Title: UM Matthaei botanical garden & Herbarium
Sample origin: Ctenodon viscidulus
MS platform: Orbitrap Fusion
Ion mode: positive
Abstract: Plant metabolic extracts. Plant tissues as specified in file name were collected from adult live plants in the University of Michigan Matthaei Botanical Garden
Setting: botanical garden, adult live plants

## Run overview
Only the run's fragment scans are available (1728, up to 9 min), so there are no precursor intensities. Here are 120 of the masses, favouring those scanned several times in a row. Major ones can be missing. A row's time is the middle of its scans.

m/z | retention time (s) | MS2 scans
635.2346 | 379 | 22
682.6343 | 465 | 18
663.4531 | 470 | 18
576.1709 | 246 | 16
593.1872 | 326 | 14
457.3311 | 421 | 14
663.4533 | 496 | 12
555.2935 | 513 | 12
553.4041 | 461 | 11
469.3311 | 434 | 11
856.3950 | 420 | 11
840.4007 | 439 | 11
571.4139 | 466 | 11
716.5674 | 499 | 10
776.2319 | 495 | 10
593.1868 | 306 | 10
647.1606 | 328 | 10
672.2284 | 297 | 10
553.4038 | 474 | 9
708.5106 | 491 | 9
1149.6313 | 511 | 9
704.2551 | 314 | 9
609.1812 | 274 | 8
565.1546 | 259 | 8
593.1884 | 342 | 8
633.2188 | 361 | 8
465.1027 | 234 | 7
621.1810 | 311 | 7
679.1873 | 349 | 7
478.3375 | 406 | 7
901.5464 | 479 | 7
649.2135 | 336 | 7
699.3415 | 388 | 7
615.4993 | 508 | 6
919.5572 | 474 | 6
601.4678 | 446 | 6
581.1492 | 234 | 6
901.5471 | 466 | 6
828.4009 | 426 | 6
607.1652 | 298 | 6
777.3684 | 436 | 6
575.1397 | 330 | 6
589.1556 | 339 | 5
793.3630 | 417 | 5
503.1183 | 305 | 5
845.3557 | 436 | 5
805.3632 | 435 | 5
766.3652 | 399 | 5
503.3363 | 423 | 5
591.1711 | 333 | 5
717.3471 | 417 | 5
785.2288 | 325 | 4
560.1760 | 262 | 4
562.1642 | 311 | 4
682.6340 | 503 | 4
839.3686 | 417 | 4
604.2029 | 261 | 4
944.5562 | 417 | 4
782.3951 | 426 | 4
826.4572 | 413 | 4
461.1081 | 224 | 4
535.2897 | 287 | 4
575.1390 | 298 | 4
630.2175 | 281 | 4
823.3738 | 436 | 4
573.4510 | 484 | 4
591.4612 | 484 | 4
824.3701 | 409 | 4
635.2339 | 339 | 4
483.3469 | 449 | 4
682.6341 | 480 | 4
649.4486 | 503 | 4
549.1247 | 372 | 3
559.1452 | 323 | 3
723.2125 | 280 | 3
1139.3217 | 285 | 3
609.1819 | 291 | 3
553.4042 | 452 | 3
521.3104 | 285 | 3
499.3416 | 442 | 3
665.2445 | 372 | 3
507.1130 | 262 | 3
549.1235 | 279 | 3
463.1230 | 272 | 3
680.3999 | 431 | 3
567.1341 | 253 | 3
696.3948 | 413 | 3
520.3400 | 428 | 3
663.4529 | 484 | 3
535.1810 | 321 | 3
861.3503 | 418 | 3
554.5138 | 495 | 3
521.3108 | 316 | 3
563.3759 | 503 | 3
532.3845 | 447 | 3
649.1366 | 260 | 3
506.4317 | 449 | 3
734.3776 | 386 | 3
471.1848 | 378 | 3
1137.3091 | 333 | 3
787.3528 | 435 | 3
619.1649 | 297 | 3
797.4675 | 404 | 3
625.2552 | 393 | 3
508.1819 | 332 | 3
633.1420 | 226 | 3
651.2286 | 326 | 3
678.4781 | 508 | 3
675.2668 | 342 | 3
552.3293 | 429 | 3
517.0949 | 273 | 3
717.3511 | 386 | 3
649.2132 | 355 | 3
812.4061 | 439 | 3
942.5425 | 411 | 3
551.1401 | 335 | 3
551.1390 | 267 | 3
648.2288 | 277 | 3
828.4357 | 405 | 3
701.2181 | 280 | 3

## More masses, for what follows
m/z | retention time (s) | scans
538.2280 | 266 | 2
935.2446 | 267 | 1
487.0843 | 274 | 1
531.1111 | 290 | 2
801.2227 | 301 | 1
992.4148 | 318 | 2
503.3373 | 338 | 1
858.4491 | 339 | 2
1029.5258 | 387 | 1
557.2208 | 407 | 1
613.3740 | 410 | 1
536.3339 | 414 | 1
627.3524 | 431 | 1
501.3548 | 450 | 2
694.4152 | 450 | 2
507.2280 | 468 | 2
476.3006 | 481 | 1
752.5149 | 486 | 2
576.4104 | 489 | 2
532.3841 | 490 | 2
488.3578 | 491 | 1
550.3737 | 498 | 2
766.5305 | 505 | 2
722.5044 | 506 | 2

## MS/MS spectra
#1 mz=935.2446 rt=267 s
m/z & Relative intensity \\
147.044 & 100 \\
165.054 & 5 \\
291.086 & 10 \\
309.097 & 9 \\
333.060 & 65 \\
Tentatively COc1c(O)cc2oc(-c3ccc(O)c(O)c3)c(OC3OC(COC4OC(CO)C(O)C(O)C4OC(=O)C=Cc4ccc(O)cc4)C(O)C(O)C3OC3OCC(O)(CO)C3O)c(=O)c2c1O or a related isomer (C42H46O24, [M+H]+). Class: Flavonoids.
Assigned peaks: 147.044 = C9H7O2+; 165.054 = C9H9O3+; 291.086 = C15H15O6+; 309.097 = C15H17O7+; 333.060 = C16H13O8+
Candidates for C42H46O24 [M+H]+, with the chance of each: 12% COc1c(O)cc2oc(-c3ccc(O)c(O)c3)c(OC3OC(COC4OC(CO)C(O)C(O)C4OC(=O)C=Cc4ccc(O)cc4)C(O)C(O)C3OC3OCC(O)(CO)C3O)c(=O)c2c1O; 88% not listed

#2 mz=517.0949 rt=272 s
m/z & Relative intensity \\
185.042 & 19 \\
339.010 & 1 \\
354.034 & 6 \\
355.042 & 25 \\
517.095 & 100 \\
Tentatively Laricitrin 3-O-glucoside, COc1cc(-c2oc3cc(O)cc(O)c3c(=O)c2OC2OC(CO)C(O)C(O)C2O)cc(O)c1O or a related isomer (C22H22O13, [M+Na]+). Class: Flavonoids.
Assigned peaks: 185.042 = C6H10NaO5+; 339.010 = C15H8NaO8+; 354.034 = C16H11NaO8+•; 355.042 = C16H12NaO8+; 517.095 = C22H22NaO13+ (precursor)
Candidates for C22H22O13 [M+Na]+, with the chance of each: 11% Laricitrin 3-O-glucoside, COc1cc(-c2oc3cc(O)cc(O)c3c(=O)c2OC2OC(CO)C(O)C(O)C2O)cc(O)c1O; 3% COc1c(O)cc2oc(-c3ccc(O)c(O)c3)c(OC3OC(CO)C(O)C(O)C3O)c(=O)c2c1O; 86% not listed

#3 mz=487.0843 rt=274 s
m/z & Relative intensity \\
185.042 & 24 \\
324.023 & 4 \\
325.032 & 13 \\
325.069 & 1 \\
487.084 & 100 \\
Tentatively Hyperoside, O=c1c(OC2OC(CO)C(O)C(O)C2O)c(-c2ccc(O)c(O)c2)oc2cc(O)cc(O)c12 or a related isomer (C21H20O12, [M+Na]+). Class: Flavonoids.
Assigned peaks: 185.042 = C6H10NaO5+; 324.023 = C15H9NaO7+•; 325.032 = C15H10NaO7+; 325.069 = C16H14NaO6+; 487.084 = C21H20NaO12+ (precursor)

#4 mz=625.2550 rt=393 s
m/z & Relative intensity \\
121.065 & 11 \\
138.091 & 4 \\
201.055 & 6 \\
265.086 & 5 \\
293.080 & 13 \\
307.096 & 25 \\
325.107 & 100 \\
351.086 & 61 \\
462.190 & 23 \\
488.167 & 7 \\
[M+H]+ of C36H36N2O8. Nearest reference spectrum Grossamide or its isomer, c1cc(CCNC(=O)C=Cc2cc(OC)c3c(c2)C(C(=O)NCCc2ccc(O)cc2)C(c2ccc(O)c(OC)c2)O3)ccc1O; the fit is partial, so an isomer is as likely. Belongs to 2-arylbenzofuran flavonoids.
Assigned peaks: 121.065 = C8H9O+; 265.086 = C17H13O3+; 307.096 = C19H15O4+; 325.107 = C19H17O5+; 351.086 = C20H15O6+; 462.190 = C27H28NO6+

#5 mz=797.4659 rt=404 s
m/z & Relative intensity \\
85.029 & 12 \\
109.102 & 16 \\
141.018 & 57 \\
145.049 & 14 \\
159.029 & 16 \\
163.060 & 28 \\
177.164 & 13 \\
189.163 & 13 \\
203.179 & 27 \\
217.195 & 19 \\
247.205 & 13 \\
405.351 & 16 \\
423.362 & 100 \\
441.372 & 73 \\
Tentatively Soyasaponin III, CC1(C)CC(O)C2(C)CCC3(C)C(=CCC4C5(C)CCC(OC6OC(C(=O)O)C(O)C(O)C6OC6OC(CO)C(O)C(O)C6O)C(C)(CO)C5CCC43C)C2C1 or a related isomer (C42H68O14, [M+H]+). Class: Prenol lipids.
Assigned peaks: 85.029 = C4H5O2+; 109.102 = C8H13+; 141.018 = C6H5O4+; 145.049 = C6H9O4+; 159.029 = C6H7O5+; 163.060 = C6H11O5+; 177.164 = C13H21+; 189.163 = C14H21+; 203.179 = C15H23+; 217.195 = C16H25+; 247.205 = C17H27O+; 405.351 = C30H45+; 423.362 = C30H47O+; 441.372 = C30H49O2+

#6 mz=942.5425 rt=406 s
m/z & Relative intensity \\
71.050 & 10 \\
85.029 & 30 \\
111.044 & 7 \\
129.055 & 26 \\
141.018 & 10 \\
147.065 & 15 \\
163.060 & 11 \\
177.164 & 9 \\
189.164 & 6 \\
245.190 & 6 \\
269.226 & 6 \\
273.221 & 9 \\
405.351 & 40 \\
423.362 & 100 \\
Tentatively CC1OC(OC2C(OC3C(OC4CCC5(C)C(CCC6(C)C5CC=C5C7CC(C)(C)CC(=O)C7(C)CCC56C)C4(C)C)OC(C(=O)O)C(O)C3O)OC(CO)C(O)C2O)C(O)C(O)C1O or a related isomer (C48H76O17, [M+NH4]+). Class: Organooxygen compounds.
Assigned peaks: 71.050 = C4H7O+; 85.029 = C4H5O2+; 111.044 = C6H7O2+; 129.055 = C6H9O3+; 141.018 = C6H5O4+; 147.065 = C6H11O4+; 163.060 = C6H11O5+; 177.164 = C13H21+; 189.164 = C14H21+; 245.190 = C17H25O+; 269.226 = C20H29+; 273.221 = C19H29O+; 405.351 = C30H45+; 423.362 = C30H47O+
Candidates for C48H76O17 [M+NH4]+, with the chance of each: 35% CC1OC(OC2C(OC3C(OC4CCC5(C)C(CCC6(C)C5CC=C5C7CC(C)(C)CC(=O)C7(C)CCC56C)C4(C)C)OC(C(=O)O)C(O)C3O)OC(CO)C(O)C2O)C(O)C(O)C1O; 65% not listed

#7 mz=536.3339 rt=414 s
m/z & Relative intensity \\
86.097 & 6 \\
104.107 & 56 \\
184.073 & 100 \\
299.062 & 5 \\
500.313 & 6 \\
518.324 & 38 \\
Tentatively the lipid LPC 18:2;O (C26H50NO8P, [M+H]+).
Assigned peaks: 86.097 = C5H12N+; 104.107 = C5H14NO+; 184.073 = C5H15NO4P+; 500.313 = C26H47NO6P+ (loss of 2 H2O); 518.324 = C26H49NO7P+ (loss of H2O)

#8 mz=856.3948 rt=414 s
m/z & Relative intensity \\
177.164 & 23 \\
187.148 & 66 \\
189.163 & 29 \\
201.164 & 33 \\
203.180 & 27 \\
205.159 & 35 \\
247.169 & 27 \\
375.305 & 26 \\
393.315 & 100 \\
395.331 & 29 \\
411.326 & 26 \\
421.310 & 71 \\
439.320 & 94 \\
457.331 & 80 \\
Tentatively C=C1CCC2(C(=O)O)CCC3(C)C(=CCC4C5(C)CC(O)C(OC6OC(C(=O)O)C(O)C(OC7OC(C(=O)O)C(O)C(O)C7O)C6O)C(C)(C(=O)O)C5CCC43C)C2C1 or a related isomer (C41H58O18, [M+NH4]+).
Assigned peaks: 177.164 = C13H21+; 187.148 = C14H19+; 189.163 = C14H21+; 201.164 = C15H21+; 203.180 = C15H23+; 205.159 = C14H21O+; 247.169 = C16H23O2+; 375.305 = C28H39+; 393.315 = C28H41O+; 395.331 = C28H43O+; 411.326 = C28H43O2+; 421.310 = C29H41O2+; 439.320 = C29H43O3+; 457.331 = C29H45O4+
Candidates for C41H58O18 [M+NH4]+, with the chance of each: 8% C=C1CCC2(C(=O)O)CCC3(C)C(=CCC4C5(C)CC(O)C(OC6OC(C(=O)O)C(O)C(OC7OC(C(=O)O)C(O)C(O)C7O)C6O)C(C)(C(=O)O)C5CCC43C)C2C1; 4% CC1(C)CCC2(C(=O)O)CCC3(C)C(=CCC4C5(C)CC(O)C(OC6OC(C(=O)O)C7OC(O)(C(=O)O)C(OCC(=O)O)OC7C6O)C(C)(C(=O)O)C5CCC43C)C2C1 (in silico); 88% not listed

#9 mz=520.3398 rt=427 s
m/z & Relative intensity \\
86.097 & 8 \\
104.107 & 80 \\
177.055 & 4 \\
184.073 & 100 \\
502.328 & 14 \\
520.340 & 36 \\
lysophosphatidylcholine; LPC 18:2; C26H50NO7P; [M+H]+. The chain is known only by its carbons and double bonds.
Assigned peaks: 86.097 = C5H12N+; 104.107 = C5H14NO+; 177.055 = C10H9O3+; 184.073 = C5H15NO4P+; 502.328 = C26H49NO6P+ (loss of H2O); 520.340 = C26H51NO7P+ (precursor)

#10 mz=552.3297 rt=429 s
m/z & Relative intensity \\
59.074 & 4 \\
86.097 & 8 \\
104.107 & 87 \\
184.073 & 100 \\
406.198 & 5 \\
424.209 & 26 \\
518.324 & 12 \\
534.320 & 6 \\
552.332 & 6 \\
Tentatively the lipid LPC 18:2;O2 (C26H50NO9P, [M+H]+).
Assigned peaks: 86.097 = C5H12N+; 104.107 = C5H14NO+; 184.073 = C5H15NO4P+; 406.198 = C18H33NO7P+; 424.209 = C18H35NO8P+; 534.320 = C26H49NO8P+ (loss of H2O); 552.332 = C26H51NO9P+ (precursor)

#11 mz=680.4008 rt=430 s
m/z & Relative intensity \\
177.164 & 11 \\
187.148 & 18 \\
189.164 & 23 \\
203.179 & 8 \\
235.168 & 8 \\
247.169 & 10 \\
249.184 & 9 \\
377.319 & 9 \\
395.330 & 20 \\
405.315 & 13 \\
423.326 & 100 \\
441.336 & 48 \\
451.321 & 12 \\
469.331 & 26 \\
Tentatively CC1(C)CCC2(C(=O)O)CCC3(C)C(=CCC4C5(C)CCC(OC6OC(C(=O)O)C(O)C(O)C6O)C(C)(C(=O)O)C5CCC43C)C2C1 or a related isomer (C36H54O11, [M+NH4]+).
Assigned peaks: 177.164 = C13H21+; 187.148 = C14H19+; 189.164 = C14H21+; 203.179 = C15H23+; 247.169 = C16H23O2+; 249.184 = C16H25O2+; 377.319 = C28H41+; 395.330 = C28H43O+; 405.315 = C29H41O+; 423.326 = C29H43O2+; 441.336 = C29H45O3+; 451.321 = C30H43O3+; 469.331 = C30H45O4+

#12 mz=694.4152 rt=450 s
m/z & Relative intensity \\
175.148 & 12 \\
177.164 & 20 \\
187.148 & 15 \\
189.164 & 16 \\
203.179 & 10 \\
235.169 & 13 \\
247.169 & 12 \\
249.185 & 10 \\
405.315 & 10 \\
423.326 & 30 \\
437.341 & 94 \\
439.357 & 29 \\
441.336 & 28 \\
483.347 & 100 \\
Tentatively COC(=O)C1(C)CCC2(C(=O)O)CCC3(C)C(=CCC4C5(C)CCC(OC6OC(C(=O)O)C(O)C(O)C6O)C(C)(C)C5CCC43C)C2C1 or a related isomer (C37H56O11, [M+NH4]+).
Assigned peaks: 175.148 = C13H19+; 177.164 = C13H21+; 187.148 = C14H19+; 189.164 = C14H21+; 203.179 = C15H23+; 235.169 = C15H23O2+; 247.169 = C16H23O2+; 249.185 = C16H25O2+; 405.315 = C29H41O+; 423.326 = C29H43O2+; 437.341 = C30H45O2+; 439.357 = C30H47O2+; 441.336 = C29H45O3+; 483.347 = C31H47O4+

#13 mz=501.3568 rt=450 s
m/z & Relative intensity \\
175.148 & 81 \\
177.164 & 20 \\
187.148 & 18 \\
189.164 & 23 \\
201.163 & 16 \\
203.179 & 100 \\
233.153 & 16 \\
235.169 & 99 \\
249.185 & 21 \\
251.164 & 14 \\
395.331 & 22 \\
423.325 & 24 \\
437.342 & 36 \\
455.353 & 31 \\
Tentatively Pisonolic acid, COC(=O)C1(C)C(O)CCC2(C)C1CCC1(C)C2CC=C2C3CC(C)(C)CCC3(C(=O)O)CCC21C or a related isomer (C31H48O5, [M+H]+). Class: Prenol lipids.
Assigned peaks: 175.148 = C13H19+; 177.164 = C13H21+; 187.148 = C14H19+; 189.164 = C14H21+; 201.163 = C15H21+; 203.179 = C15H23+; 233.153 = C15H21O2+; 235.169 = C15H23O2+; 249.185 = C16H25O2+; 251.164 = C15H23O3+; 395.331 = C28H43O+; 423.325 = C29H43O2+ (loss of C2H6O3); 437.342 = C30H45O2+ (loss of CH2O2 + H2O); 455.353 = C30H47O3+ (loss of CH2O2)

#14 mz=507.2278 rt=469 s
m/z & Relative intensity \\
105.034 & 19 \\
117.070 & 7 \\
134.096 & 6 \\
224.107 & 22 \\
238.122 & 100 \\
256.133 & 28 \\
[M+H]+, C32H30N2O4, O=C(NC(COC(=O)C(Cc1ccccc1)NC(=O)c1ccccc1)Cc1ccccc1)c1ccccc1, Asperphenamate [level 2]. Class: Organic acids and derivatives / Carboxylic acids and derivatives.
Assigned peaks: 105.034 = C7H5O+ benzoyl; 117.070 = C9H9+; 134.096 = C9H12N+; 224.107 = C15H14NO+; 238.122 = C16H16NO+; 256.133 = C16H18NO2+

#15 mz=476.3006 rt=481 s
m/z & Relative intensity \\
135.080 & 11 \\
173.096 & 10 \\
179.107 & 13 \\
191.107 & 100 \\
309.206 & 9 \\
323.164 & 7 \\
[M+NH4]+ of C27H38O6, probably CCCCOCCOCC(O)COc1ccc(C(C)(C)c2ccc(OCC3CO3)cc2)cc1. Class: Benzene and substituted derivatives.
Assigned peaks: 135.080 = C9H11O+; 173.096 = C12H13O+; 179.107 = C11H15O2+; 191.107 = C12H15O2+; 309.206 = C18H29O4+
Candidates for C27H38O6 [M+NH4]+, with the chance of each: 77% CCCCOCCOCC(O)COc1ccc(C(C)(C)c2ccc(OCC3CO3)cc2)cc1; 23% not listed

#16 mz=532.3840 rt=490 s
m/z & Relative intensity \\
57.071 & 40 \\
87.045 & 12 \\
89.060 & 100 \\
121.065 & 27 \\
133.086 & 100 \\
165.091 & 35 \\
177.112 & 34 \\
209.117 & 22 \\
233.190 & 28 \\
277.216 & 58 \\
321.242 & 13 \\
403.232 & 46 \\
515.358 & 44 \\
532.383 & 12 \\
[M+NH4]+ of C28H50O8, probably CC(C)(C)CC(C)(C)c1ccc(OCCOCCOCCOCCOCCOCCOCCO)cc1. Class: Benzene and substituted derivatives.
Assigned peaks: 57.071 = C4H9+; 87.045 = C4H7O2+; 121.065 = C8H9O+; 165.091 = C10H13O2+; 209.117 = C12H17O3+; 233.190 = C16H25O+; 277.216 = C18H29O2+; 403.232 = C20H35O8+; 515.358 = C28H51O8+ (loss of NH3); 532.383 = C28H54NO8+ (precursor)
Candidates for C28H50O8 [M+NH4]+, with the chance of each: 79% CC(C)(C)CC(C)(C)c1ccc(OCCOCCOCCOCCOCCOCCOCCO)cc1; 21% not listed

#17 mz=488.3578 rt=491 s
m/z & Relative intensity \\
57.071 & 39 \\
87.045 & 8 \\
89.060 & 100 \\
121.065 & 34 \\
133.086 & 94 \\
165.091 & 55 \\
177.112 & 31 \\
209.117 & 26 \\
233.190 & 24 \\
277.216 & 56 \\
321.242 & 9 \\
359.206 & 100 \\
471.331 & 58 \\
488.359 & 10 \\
[M+NH4]+ of C26H46O7, probably CC(C)(C)CC(C)(C)c1ccc(OCCOCCOCCOCCOCCOCCO)cc1. Class: Benzene and substituted derivatives.
Assigned peaks: 57.071 = C4H9+; 87.045 = C4H7O2+; 121.065 = C8H9O+; 165.091 = C10H13O2+; 209.117 = C12H17O3+; 233.190 = C16H25O+; 359.206 = C18H31O7+; 471.331 = C26H47O7+ (loss of NH3); 488.359 = C26H50NO7+ (precursor)
Candidates for C26H46O7 [M+NH4]+, with the chance of each: 78% CC(C)(C)CC(C)(C)c1ccc(OCCOCCOCCOCCOCCOCCO)cc1; 22% not listed

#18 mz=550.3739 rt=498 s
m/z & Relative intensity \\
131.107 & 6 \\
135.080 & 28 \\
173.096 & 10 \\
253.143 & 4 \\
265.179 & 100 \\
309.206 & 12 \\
[M+NH4]+ of C31H48O7; best candidate, uncertain: CCCCOCCOCC(O)COc1ccc(C(C)(C)c2ccc(OCC(O)COCCCC)cc2)cc1. Class: Benzene and substituted derivatives.
Assigned peaks: 131.107 = C7H15O2+; 135.080 = C9H11O+; 173.096 = C12H13O+; 253.143 = C14H21O4+; 265.179 = C16H25O3+; 309.206 = C18H29O4+
Candidates for C31H48O7 [M+NH4]+, with the chance of each: 65% CCCCOCCOCC(O)COc1ccc(C(C)(C)c2ccc(OCC(O)COCCCC)cc2)cc1; 3% CC(C)COCCOCC(O)COc1ccc(C(C)(C)c2ccc(OCC(O)COCC(C)C)cc2)cc1 (in silico); 32% not listed

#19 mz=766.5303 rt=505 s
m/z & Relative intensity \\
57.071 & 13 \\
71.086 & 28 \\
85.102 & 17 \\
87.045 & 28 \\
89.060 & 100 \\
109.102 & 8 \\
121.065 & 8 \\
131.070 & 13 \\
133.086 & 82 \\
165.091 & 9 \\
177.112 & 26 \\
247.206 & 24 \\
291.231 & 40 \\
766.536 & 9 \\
Tentatively CCCCCCCCCc1ccc(OCCOCCOCCOCCOCCOCCOCCOCCOCCOCCOCCOCCO)cc1 or a related isomer (C39H72O13, [M+NH4]+).
Assigned peaks: 57.071 = C4H9+; 71.086 = C5H11+; 85.102 = C6H13+; 87.045 = C4H7O2+; 89.060 = C4H9O2+; 109.102 = C8H13+; 121.065 = C8H9O+; 131.070 = C6H11O3+; 133.086 = C6H13O3+; 165.091 = C10H13O2+; 177.112 = C8H17O4+; 247.206 = C17H27O+; 291.231 = C19H31O2+; 766.536 = C39H76NO13+ (precursor)
Candidates for C39H72O13 [M+NH4]+, with the chance of each: 33% CCCCCCCCCc1ccc(OCCOCCOCCOCCOCCOCCOCCOCCOCCOCCOCCOCCO)cc1; 4% CCCCCCC(C)(C)c1ccc(OCCOCCOCCOCCOCCOCCOCCOCCOCCOCCOCCOCCO)cc1; 63% not listed

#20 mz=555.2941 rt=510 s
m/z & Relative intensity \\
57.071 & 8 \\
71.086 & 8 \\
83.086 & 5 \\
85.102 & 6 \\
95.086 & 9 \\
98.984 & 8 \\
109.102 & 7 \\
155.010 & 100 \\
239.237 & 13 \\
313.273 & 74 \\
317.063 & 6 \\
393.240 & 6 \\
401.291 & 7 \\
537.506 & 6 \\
Lipid LPI 16:0 (C25H49O12P, [M+H-H2O]+); chains and positions are not fixed.
Assigned peaks: 57.071 = C4H9+; 71.086 = C5H11+; 83.086 = C6H11+; 85.102 = C6H13+; 95.086 = C7H11+; 98.984 = H4O4P+; 109.102 = C8H13+; 155.010 = C3H8O5P+; 239.237 = C16H31O+; 313.273 = C19H37O3+; 317.063 = C9H18O10P+; 393.240 = C19H38O6P+; 401.291 = C22H41O6+

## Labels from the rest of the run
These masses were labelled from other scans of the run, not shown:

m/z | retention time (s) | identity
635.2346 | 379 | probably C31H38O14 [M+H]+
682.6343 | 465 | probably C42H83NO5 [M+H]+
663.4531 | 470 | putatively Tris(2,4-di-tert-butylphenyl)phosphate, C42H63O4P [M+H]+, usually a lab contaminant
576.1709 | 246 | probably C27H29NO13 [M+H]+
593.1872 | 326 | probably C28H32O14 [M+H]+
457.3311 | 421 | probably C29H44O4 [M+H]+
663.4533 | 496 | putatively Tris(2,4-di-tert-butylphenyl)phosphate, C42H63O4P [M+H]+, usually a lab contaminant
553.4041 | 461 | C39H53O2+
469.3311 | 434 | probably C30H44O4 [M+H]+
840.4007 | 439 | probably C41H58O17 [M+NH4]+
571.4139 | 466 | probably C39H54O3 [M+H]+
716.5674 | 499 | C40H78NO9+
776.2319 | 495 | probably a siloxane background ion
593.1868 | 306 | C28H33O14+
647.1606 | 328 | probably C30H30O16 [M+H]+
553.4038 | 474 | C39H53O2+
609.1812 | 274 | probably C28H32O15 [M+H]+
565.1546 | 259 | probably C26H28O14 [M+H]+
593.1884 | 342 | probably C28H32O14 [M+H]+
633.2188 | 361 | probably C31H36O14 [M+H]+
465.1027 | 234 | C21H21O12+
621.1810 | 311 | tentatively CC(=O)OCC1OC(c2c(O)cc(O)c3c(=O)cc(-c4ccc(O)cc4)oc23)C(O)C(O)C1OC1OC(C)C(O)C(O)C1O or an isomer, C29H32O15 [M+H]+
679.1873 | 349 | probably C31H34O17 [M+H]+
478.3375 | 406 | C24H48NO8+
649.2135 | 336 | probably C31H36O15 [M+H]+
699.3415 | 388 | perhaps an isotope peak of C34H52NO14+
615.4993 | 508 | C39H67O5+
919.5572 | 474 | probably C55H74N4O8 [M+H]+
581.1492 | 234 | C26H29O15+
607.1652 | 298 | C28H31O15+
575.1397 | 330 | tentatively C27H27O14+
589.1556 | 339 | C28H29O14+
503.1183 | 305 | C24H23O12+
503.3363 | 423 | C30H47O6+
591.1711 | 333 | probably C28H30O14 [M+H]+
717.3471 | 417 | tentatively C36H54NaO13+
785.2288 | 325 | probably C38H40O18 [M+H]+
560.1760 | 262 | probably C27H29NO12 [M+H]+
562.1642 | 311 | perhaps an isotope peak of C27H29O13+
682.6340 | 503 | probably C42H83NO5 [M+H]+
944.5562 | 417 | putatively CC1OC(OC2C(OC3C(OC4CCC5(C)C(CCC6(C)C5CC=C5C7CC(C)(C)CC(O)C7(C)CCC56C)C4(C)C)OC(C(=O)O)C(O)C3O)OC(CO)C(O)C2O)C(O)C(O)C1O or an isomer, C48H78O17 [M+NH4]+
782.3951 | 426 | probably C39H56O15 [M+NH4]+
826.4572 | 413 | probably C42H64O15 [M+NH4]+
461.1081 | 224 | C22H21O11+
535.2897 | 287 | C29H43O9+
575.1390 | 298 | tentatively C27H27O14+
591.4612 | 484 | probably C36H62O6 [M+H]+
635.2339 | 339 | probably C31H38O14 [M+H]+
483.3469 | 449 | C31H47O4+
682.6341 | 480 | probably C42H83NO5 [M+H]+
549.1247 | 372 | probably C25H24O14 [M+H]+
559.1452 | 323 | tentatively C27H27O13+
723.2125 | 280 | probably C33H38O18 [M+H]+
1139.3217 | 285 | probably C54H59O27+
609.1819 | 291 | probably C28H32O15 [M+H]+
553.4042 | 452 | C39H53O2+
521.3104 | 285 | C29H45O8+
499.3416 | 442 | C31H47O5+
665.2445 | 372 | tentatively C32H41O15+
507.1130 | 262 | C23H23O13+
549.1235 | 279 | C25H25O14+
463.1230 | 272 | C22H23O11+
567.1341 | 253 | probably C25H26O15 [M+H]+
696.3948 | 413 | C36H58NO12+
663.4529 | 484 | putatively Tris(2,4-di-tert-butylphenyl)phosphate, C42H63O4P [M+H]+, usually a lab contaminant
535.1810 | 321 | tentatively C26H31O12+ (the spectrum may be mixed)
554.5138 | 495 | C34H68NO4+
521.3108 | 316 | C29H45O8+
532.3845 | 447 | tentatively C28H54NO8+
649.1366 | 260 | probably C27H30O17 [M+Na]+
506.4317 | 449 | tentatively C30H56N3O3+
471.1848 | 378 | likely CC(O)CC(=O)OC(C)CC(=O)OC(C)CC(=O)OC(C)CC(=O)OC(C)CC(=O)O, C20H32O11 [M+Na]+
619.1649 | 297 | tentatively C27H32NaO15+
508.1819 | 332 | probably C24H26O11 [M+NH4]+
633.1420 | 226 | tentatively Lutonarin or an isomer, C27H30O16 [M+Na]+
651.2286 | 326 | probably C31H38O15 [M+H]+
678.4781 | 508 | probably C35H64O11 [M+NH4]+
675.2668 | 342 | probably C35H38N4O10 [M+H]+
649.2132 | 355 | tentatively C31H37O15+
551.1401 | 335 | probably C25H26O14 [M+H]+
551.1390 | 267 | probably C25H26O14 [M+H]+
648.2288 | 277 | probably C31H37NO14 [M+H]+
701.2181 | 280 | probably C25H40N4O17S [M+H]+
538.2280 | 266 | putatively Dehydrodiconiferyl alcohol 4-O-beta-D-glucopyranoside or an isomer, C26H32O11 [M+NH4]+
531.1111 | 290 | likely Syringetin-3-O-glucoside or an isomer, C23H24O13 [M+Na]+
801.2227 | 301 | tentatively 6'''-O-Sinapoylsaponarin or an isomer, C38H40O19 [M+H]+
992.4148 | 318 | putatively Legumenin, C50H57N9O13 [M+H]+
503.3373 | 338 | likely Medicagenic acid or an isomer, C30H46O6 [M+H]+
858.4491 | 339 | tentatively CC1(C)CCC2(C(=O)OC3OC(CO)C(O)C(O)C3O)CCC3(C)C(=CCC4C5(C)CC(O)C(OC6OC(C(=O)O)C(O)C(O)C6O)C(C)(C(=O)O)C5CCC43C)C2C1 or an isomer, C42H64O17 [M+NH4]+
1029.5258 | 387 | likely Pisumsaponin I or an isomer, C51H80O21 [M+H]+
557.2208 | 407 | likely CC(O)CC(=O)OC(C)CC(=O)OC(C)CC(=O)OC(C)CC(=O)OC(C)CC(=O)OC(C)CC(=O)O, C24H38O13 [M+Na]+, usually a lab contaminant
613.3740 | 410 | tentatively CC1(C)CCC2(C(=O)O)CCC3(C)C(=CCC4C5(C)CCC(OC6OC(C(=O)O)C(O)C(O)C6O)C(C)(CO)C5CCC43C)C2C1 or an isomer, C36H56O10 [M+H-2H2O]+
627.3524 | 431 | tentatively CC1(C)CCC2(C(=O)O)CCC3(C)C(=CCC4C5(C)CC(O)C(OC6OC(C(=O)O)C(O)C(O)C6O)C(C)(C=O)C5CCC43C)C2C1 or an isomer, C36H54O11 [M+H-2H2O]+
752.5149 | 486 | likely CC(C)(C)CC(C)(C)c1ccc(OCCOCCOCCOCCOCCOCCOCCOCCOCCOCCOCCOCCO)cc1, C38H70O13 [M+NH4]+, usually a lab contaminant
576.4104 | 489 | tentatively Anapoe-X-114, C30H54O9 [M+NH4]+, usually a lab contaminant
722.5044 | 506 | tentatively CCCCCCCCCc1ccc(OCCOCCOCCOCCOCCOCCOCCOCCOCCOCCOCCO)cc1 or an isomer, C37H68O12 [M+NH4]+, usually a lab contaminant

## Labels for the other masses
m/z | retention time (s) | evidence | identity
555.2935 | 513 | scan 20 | LPI 16:0, C25H49O12P [M+H-H2O]+
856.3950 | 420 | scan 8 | tentatively C=C1CCC2(C(=O)O)CCC3(C)C(=CCC4C5(C)CC(O)C(OC6OC(C(=O)O)C(O)C(OC7OC(C(=O)O)C(O)C(O)C7O)C6O)C(C)(C(=O)O)C5CCC43C)C2C1 or an isomer, C41H58O18 [M+NH4]+
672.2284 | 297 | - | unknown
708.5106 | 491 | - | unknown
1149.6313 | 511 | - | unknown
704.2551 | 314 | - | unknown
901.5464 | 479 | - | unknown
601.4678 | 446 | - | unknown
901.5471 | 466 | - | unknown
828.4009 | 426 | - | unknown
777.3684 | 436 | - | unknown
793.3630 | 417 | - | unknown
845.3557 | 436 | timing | probably [M+Na]+ of the molecule that gives 840.4007 (C41H58O17)
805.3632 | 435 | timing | probably [M+H-H2O]+ of the molecule that gives 840.4007 (C41H58O17)
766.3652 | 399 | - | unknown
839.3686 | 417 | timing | probably [M+H]+ of the molecule that gives 856.3950 (C41H58O18)
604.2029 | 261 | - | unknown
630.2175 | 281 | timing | probably [M+H-H2O]+ of the molecule that gives 648.2288 (C31H37NO14)
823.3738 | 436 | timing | probably [M+H]+ of the molecule that gives 840.4007 (C41H58O17)
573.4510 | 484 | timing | probably [M+H-H2O]+ of the molecule that gives 591.4612 (C36H62O6)
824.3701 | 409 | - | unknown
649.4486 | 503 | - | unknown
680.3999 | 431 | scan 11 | tentatively CC1(C)CCC2(C(=O)O)CCC3(C)C(=CCC4C5(C)CCC(OC6OC(C(=O)O)C(O)C(O)C6O)C(C)(C(=O)O)C5CCC43C)C2C1 or an isomer, C36H54O11 [M+NH4]+
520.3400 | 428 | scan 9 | LPC 18:2, C26H50NO7P [M+H]+
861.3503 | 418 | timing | probably [M+Na]+ of the molecule that gives 856.3950 (C41H58O18)
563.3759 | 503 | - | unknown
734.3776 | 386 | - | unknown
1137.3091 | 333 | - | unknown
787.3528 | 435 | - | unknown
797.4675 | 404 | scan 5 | tentatively Soyasaponin III or an isomer, C42H68O14 [M+H]+
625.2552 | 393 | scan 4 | tentatively Grossamide or its isomer, C36H36N2O8 [M+H]+
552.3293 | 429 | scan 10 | tentatively LPC 18:2;O2, C26H50NO9P [M+H]+
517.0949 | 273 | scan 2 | tentatively Laricitrin 3-O-glucoside or an isomer, C22H22O13 [M+Na]+
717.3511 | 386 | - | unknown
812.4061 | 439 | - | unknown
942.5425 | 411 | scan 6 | tentatively CC1OC(OC2C(OC3C(OC4CCC5(C)C(CCC6(C)C5CC=C5C7CC(C)(C)CC(=O)C7(C)CCC56C)C4(C)C)OC(C(=O)O)C(O)C3O)OC(CO)C(O)C2O)C(O)C(O)C1O or an isomer, C48H76O17 [M+NH4]+
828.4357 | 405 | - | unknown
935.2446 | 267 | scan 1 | tentatively COc1c(O)cc2oc(-c3ccc(O)c(O)c3)c(OC3OC(COC4OC(CO)C(O)C(O)C4OC(=O)C=Cc4ccc(O)cc4)C(O)C(O)C3OC3OCC(O)(CO)C3O)c(=O)c2c1O or an isomer, C42H46O24 [M+H]+
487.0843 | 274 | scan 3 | tentatively Hyperoside or an isomer, C21H20O12 [M+Na]+
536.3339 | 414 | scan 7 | tentatively LPC 18:2;O, C26H50NO8P [M+H]+
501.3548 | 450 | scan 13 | tentatively Pisonolic acid or an isomer, C31H48O5 [M+H]+
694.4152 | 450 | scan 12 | tentatively COC(=O)C1(C)CCC2(C(=O)O)CCC3(C)C(=CCC4C5(C)CCC(OC6OC(C(=O)O)C(O)C(O)C6O)C(C)(C)C5CCC43C)C2C1 or an isomer, C37H56O11 [M+NH4]+
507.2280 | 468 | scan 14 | putatively Asperphenamate, C32H30N2O4 [M+H]+
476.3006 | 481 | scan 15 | likely CCCCOCCOCC(O)COc1ccc(C(C)(C)c2ccc(OCC3CO3)cc2)cc1, C27H38O6 [M+NH4]+, usually a lab contaminant
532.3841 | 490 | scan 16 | likely CC(C)(C)CC(C)(C)c1ccc(OCCOCCOCCOCCOCCOCCOCCO)cc1, C28H50O8 [M+NH4]+, usually a lab contaminant
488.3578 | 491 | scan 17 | likely CC(C)(C)CC(C)(C)c1ccc(OCCOCCOCCOCCOCCOCCO)cc1, C26H46O7 [M+NH4]+, usually a lab contaminant
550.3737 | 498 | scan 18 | tentatively CCCCOCCOCC(O)COc1ccc(C(C)(C)c2ccc(OCC(O)COCCCC)cc2)cc1, C31H48O7 [M+NH4]+, usually a lab contaminant
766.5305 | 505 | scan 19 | tentatively CCCCCCCCCc1ccc(OCCOCCOCCOCCOCCOCCOCCOCCOCCOCCOCCOCCO)cc1 or an isomer, C39H72O13 [M+NH4]+, usually a lab contaminant

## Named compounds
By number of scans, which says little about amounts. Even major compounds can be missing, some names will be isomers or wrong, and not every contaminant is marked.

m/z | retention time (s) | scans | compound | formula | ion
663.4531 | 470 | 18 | putatively Tris(2,4-di-tert-butylphenyl)phosphate, usually a lab contaminant | C42H63O4P | [M+H]+
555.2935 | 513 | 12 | LPI 16:0 | C25H49O12P | [M+H-H2O]+
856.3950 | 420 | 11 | tentatively C=C1CCC2(C(=O)O)CCC3(C)C(=CCC4C5(C)CC(O)C(OC6OC(C(=O)O)C(O)C(OC7OC(C(=O)O)C(O)C(O)C7O)C6O)C(C)(C(=O)O)C5CCC43C)C2C1 or an isomer | C41H58O18 | [M+NH4]+
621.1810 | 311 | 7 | tentatively CC(=O)OCC1OC(c2c(O)cc(O)c3c(=O)cc(-c4ccc(O)cc4)oc23)C(O)C(O)C1OC1OC(C)C(O)C(O)C1O or an isomer | C29H32O15 | [M+H]+
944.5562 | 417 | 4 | putatively CC1OC(OC2C(OC3C(OC4CCC5(C)C(CCC6(C)C5CC=C5C7CC(C)(C)CC(O)C7(C)CCC56C)C4(C)C)OC(C(=O)O)C(O)C3O)OC(CO)C(O)C2O)C(O)C(O)C1O or an isomer | C48H78O17 | [M+NH4]+
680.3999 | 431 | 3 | tentatively CC1(C)CCC2(C(=O)O)CCC3(C)C(=CCC4C5(C)CCC(OC6OC(C(=O)O)C(O)C(O)C6O)C(C)(C(=O)O)C5CCC43C)C2C1 or an isomer | C36H54O11 | [M+NH4]+
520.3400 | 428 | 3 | LPC 18:2 | C26H50NO7P | [M+H]+
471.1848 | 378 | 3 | likely CC(O)CC(=O)OC(C)CC(=O)OC(C)CC(=O)OC(C)CC(=O)OC(C)CC(=O)O | C20H32O11 | [M+Na]+
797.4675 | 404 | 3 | tentatively Soyasaponin III or an isomer | C42H68O14 | [M+H]+
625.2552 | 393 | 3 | tentatively Grossamide or its isomer | C36H36N2O8 | [M+H]+
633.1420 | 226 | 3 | tentatively Lutonarin or an isomer | C27H30O16 | [M+Na]+
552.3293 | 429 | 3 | tentatively LPC 18:2;O2 | C26H50NO9P | [M+H]+
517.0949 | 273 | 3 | tentatively Laricitrin 3-O-glucoside or an isomer | C22H22O13 | [M+Na]+
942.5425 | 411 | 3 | tentatively CC1OC(OC2C(OC3C(OC4CCC5(C)C(CCC6(C)C5CC=C5C7CC(C)(C)CC(=O)C7(C)CCC56C)C4(C)C)OC(C(=O)O)C(O)C3O)OC(CO)C(O)C2O)C(O)C(O)C1O or an isomer | C48H76O17 | [M+NH4]+
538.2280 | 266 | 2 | putatively Dehydrodiconiferyl alcohol 4-O-beta-D-glucopyranoside or an isomer | C26H32O11 | [M+NH4]+
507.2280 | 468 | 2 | putatively Asperphenamate | C32H30N2O4 | [M+H]+
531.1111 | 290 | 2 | likely Syringetin-3-O-glucoside or an isomer | C23H24O13 | [M+Na]+
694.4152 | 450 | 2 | tentatively COC(=O)C1(C)CCC2(C(=O)O)CCC3(C)C(=CCC4C5(C)CCC(OC6OC(C(=O)O)C(O)C(O)C6O)C(C)(C)C5CCC43C)C2C1 or an isomer | C37H56O11 | [M+NH4]+
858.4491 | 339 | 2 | tentatively CC1(C)CCC2(C(=O)OC3OC(CO)C(O)C(O)C3O)CCC3(C)C(=CCC4C5(C)CC(O)C(OC6OC(C(=O)O)C(O)C(O)C6O)C(C)(C(=O)O)C5CCC43C)C2C1 or an isomer | C42H64O17 | [M+NH4]+
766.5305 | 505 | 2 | tentatively CCCCCCCCCc1ccc(OCCOCCOCCOCCOCCOCCOCCOCCOCCOCCOCCOCCO)cc1 or an isomer, usually a lab contaminant | C39H72O13 | [M+NH4]+
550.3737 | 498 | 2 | tentatively CCCCOCCOCC(O)COc1ccc(C(C)(C)c2ccc(OCC(O)COCCCC)cc2)cc1, usually a lab contaminant | C31H48O7 | [M+NH4]+
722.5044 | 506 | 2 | tentatively CCCCCCCCCc1ccc(OCCOCCOCCOCCOCCOCCOCCOCCOCCOCCOCCO)cc1 or an isomer, usually a lab contaminant | C37H68O12 | [M+NH4]+
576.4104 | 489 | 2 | tentatively Anapoe-X-114, usually a lab contaminant | C30H54O9 | [M+NH4]+
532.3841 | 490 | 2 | likely CC(C)(C)CC(C)(C)c1ccc(OCCOCCOCCOCCOCCOCCOCCO)cc1, usually a lab contaminant | C28H50O8 | [M+NH4]+
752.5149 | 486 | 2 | likely CC(C)(C)CC(C)(C)c1ccc(OCCOCCOCCOCCOCCOCCOCCOCCOCCOCCOCCOCCO)cc1, usually a lab contaminant | C38H70O13 | [M+NH4]+
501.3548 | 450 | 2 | tentatively Pisonolic acid or an isomer | C31H48O5 | [M+H]+
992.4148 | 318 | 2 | putatively Legumenin | C50H57N9O13 | [M+H]+
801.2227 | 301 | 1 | tentatively 6'''-O-Sinapoylsaponarin or an isomer | C38H40O19 | [M+H]+
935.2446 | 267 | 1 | tentatively COc1c(O)cc2oc(-c3ccc(O)c(O)c3)c(OC3OC(COC4OC(CO)C(O)C(O)C4OC(=O)C=Cc4ccc(O)cc4)C(O)C(O)C3OC3OCC(O)(CO)C3O)c(=O)c2c1O or an isomer | C42H46O24 | [M+H]+
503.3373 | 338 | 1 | likely Medicagenic acid or an isomer | C30H46O6 | [M+H]+
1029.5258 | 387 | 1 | likely Pisumsaponin I or an isomer | C51H80O21 | [M+H]+
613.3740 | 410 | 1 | tentatively CC1(C)CCC2(C(=O)O)CCC3(C)C(=CCC4C5(C)CCC(OC6OC(C(=O)O)C(O)C(O)C6O)C(C)(CO)C5CCC43C)C2C1 or an isomer | C36H56O10 | [M+H-2H2O]+
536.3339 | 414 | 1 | tentatively LPC 18:2;O | C26H50NO8P | [M+H]+
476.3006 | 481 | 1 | likely CCCCOCCOCC(O)COc1ccc(C(C)(C)c2ccc(OCC3CO3)cc2)cc1, usually a lab contaminant | C27H38O6 | [M+NH4]+
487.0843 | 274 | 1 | tentatively Hyperoside or an isomer | C21H20O12 | [M+Na]+
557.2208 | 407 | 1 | likely CC(O)CC(=O)OC(C)CC(=O)OC(C)CC(=O)OC(C)CC(=O)OC(C)CC(=O)OC(C)CC(=O)O, usually a lab contaminant | C24H38O13 | [M+Na]+
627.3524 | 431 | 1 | tentatively CC1(C)CCC2(C(=O)O)CCC3(C)C(=CCC4C5(C)CC(O)C(OC6OC(C(=O)O)C(O)C(O)C6O)C(C)(C=O)C5CCC43C)C2C1 or an isomer | C36H54O11 | [M+H-2H2O]+
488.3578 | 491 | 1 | likely CC(C)(C)CC(C)(C)c1ccc(OCCOCCOCCOCCOCCOCCO)cc1, usually a lab contaminant | C26H46O7 | [M+NH4]+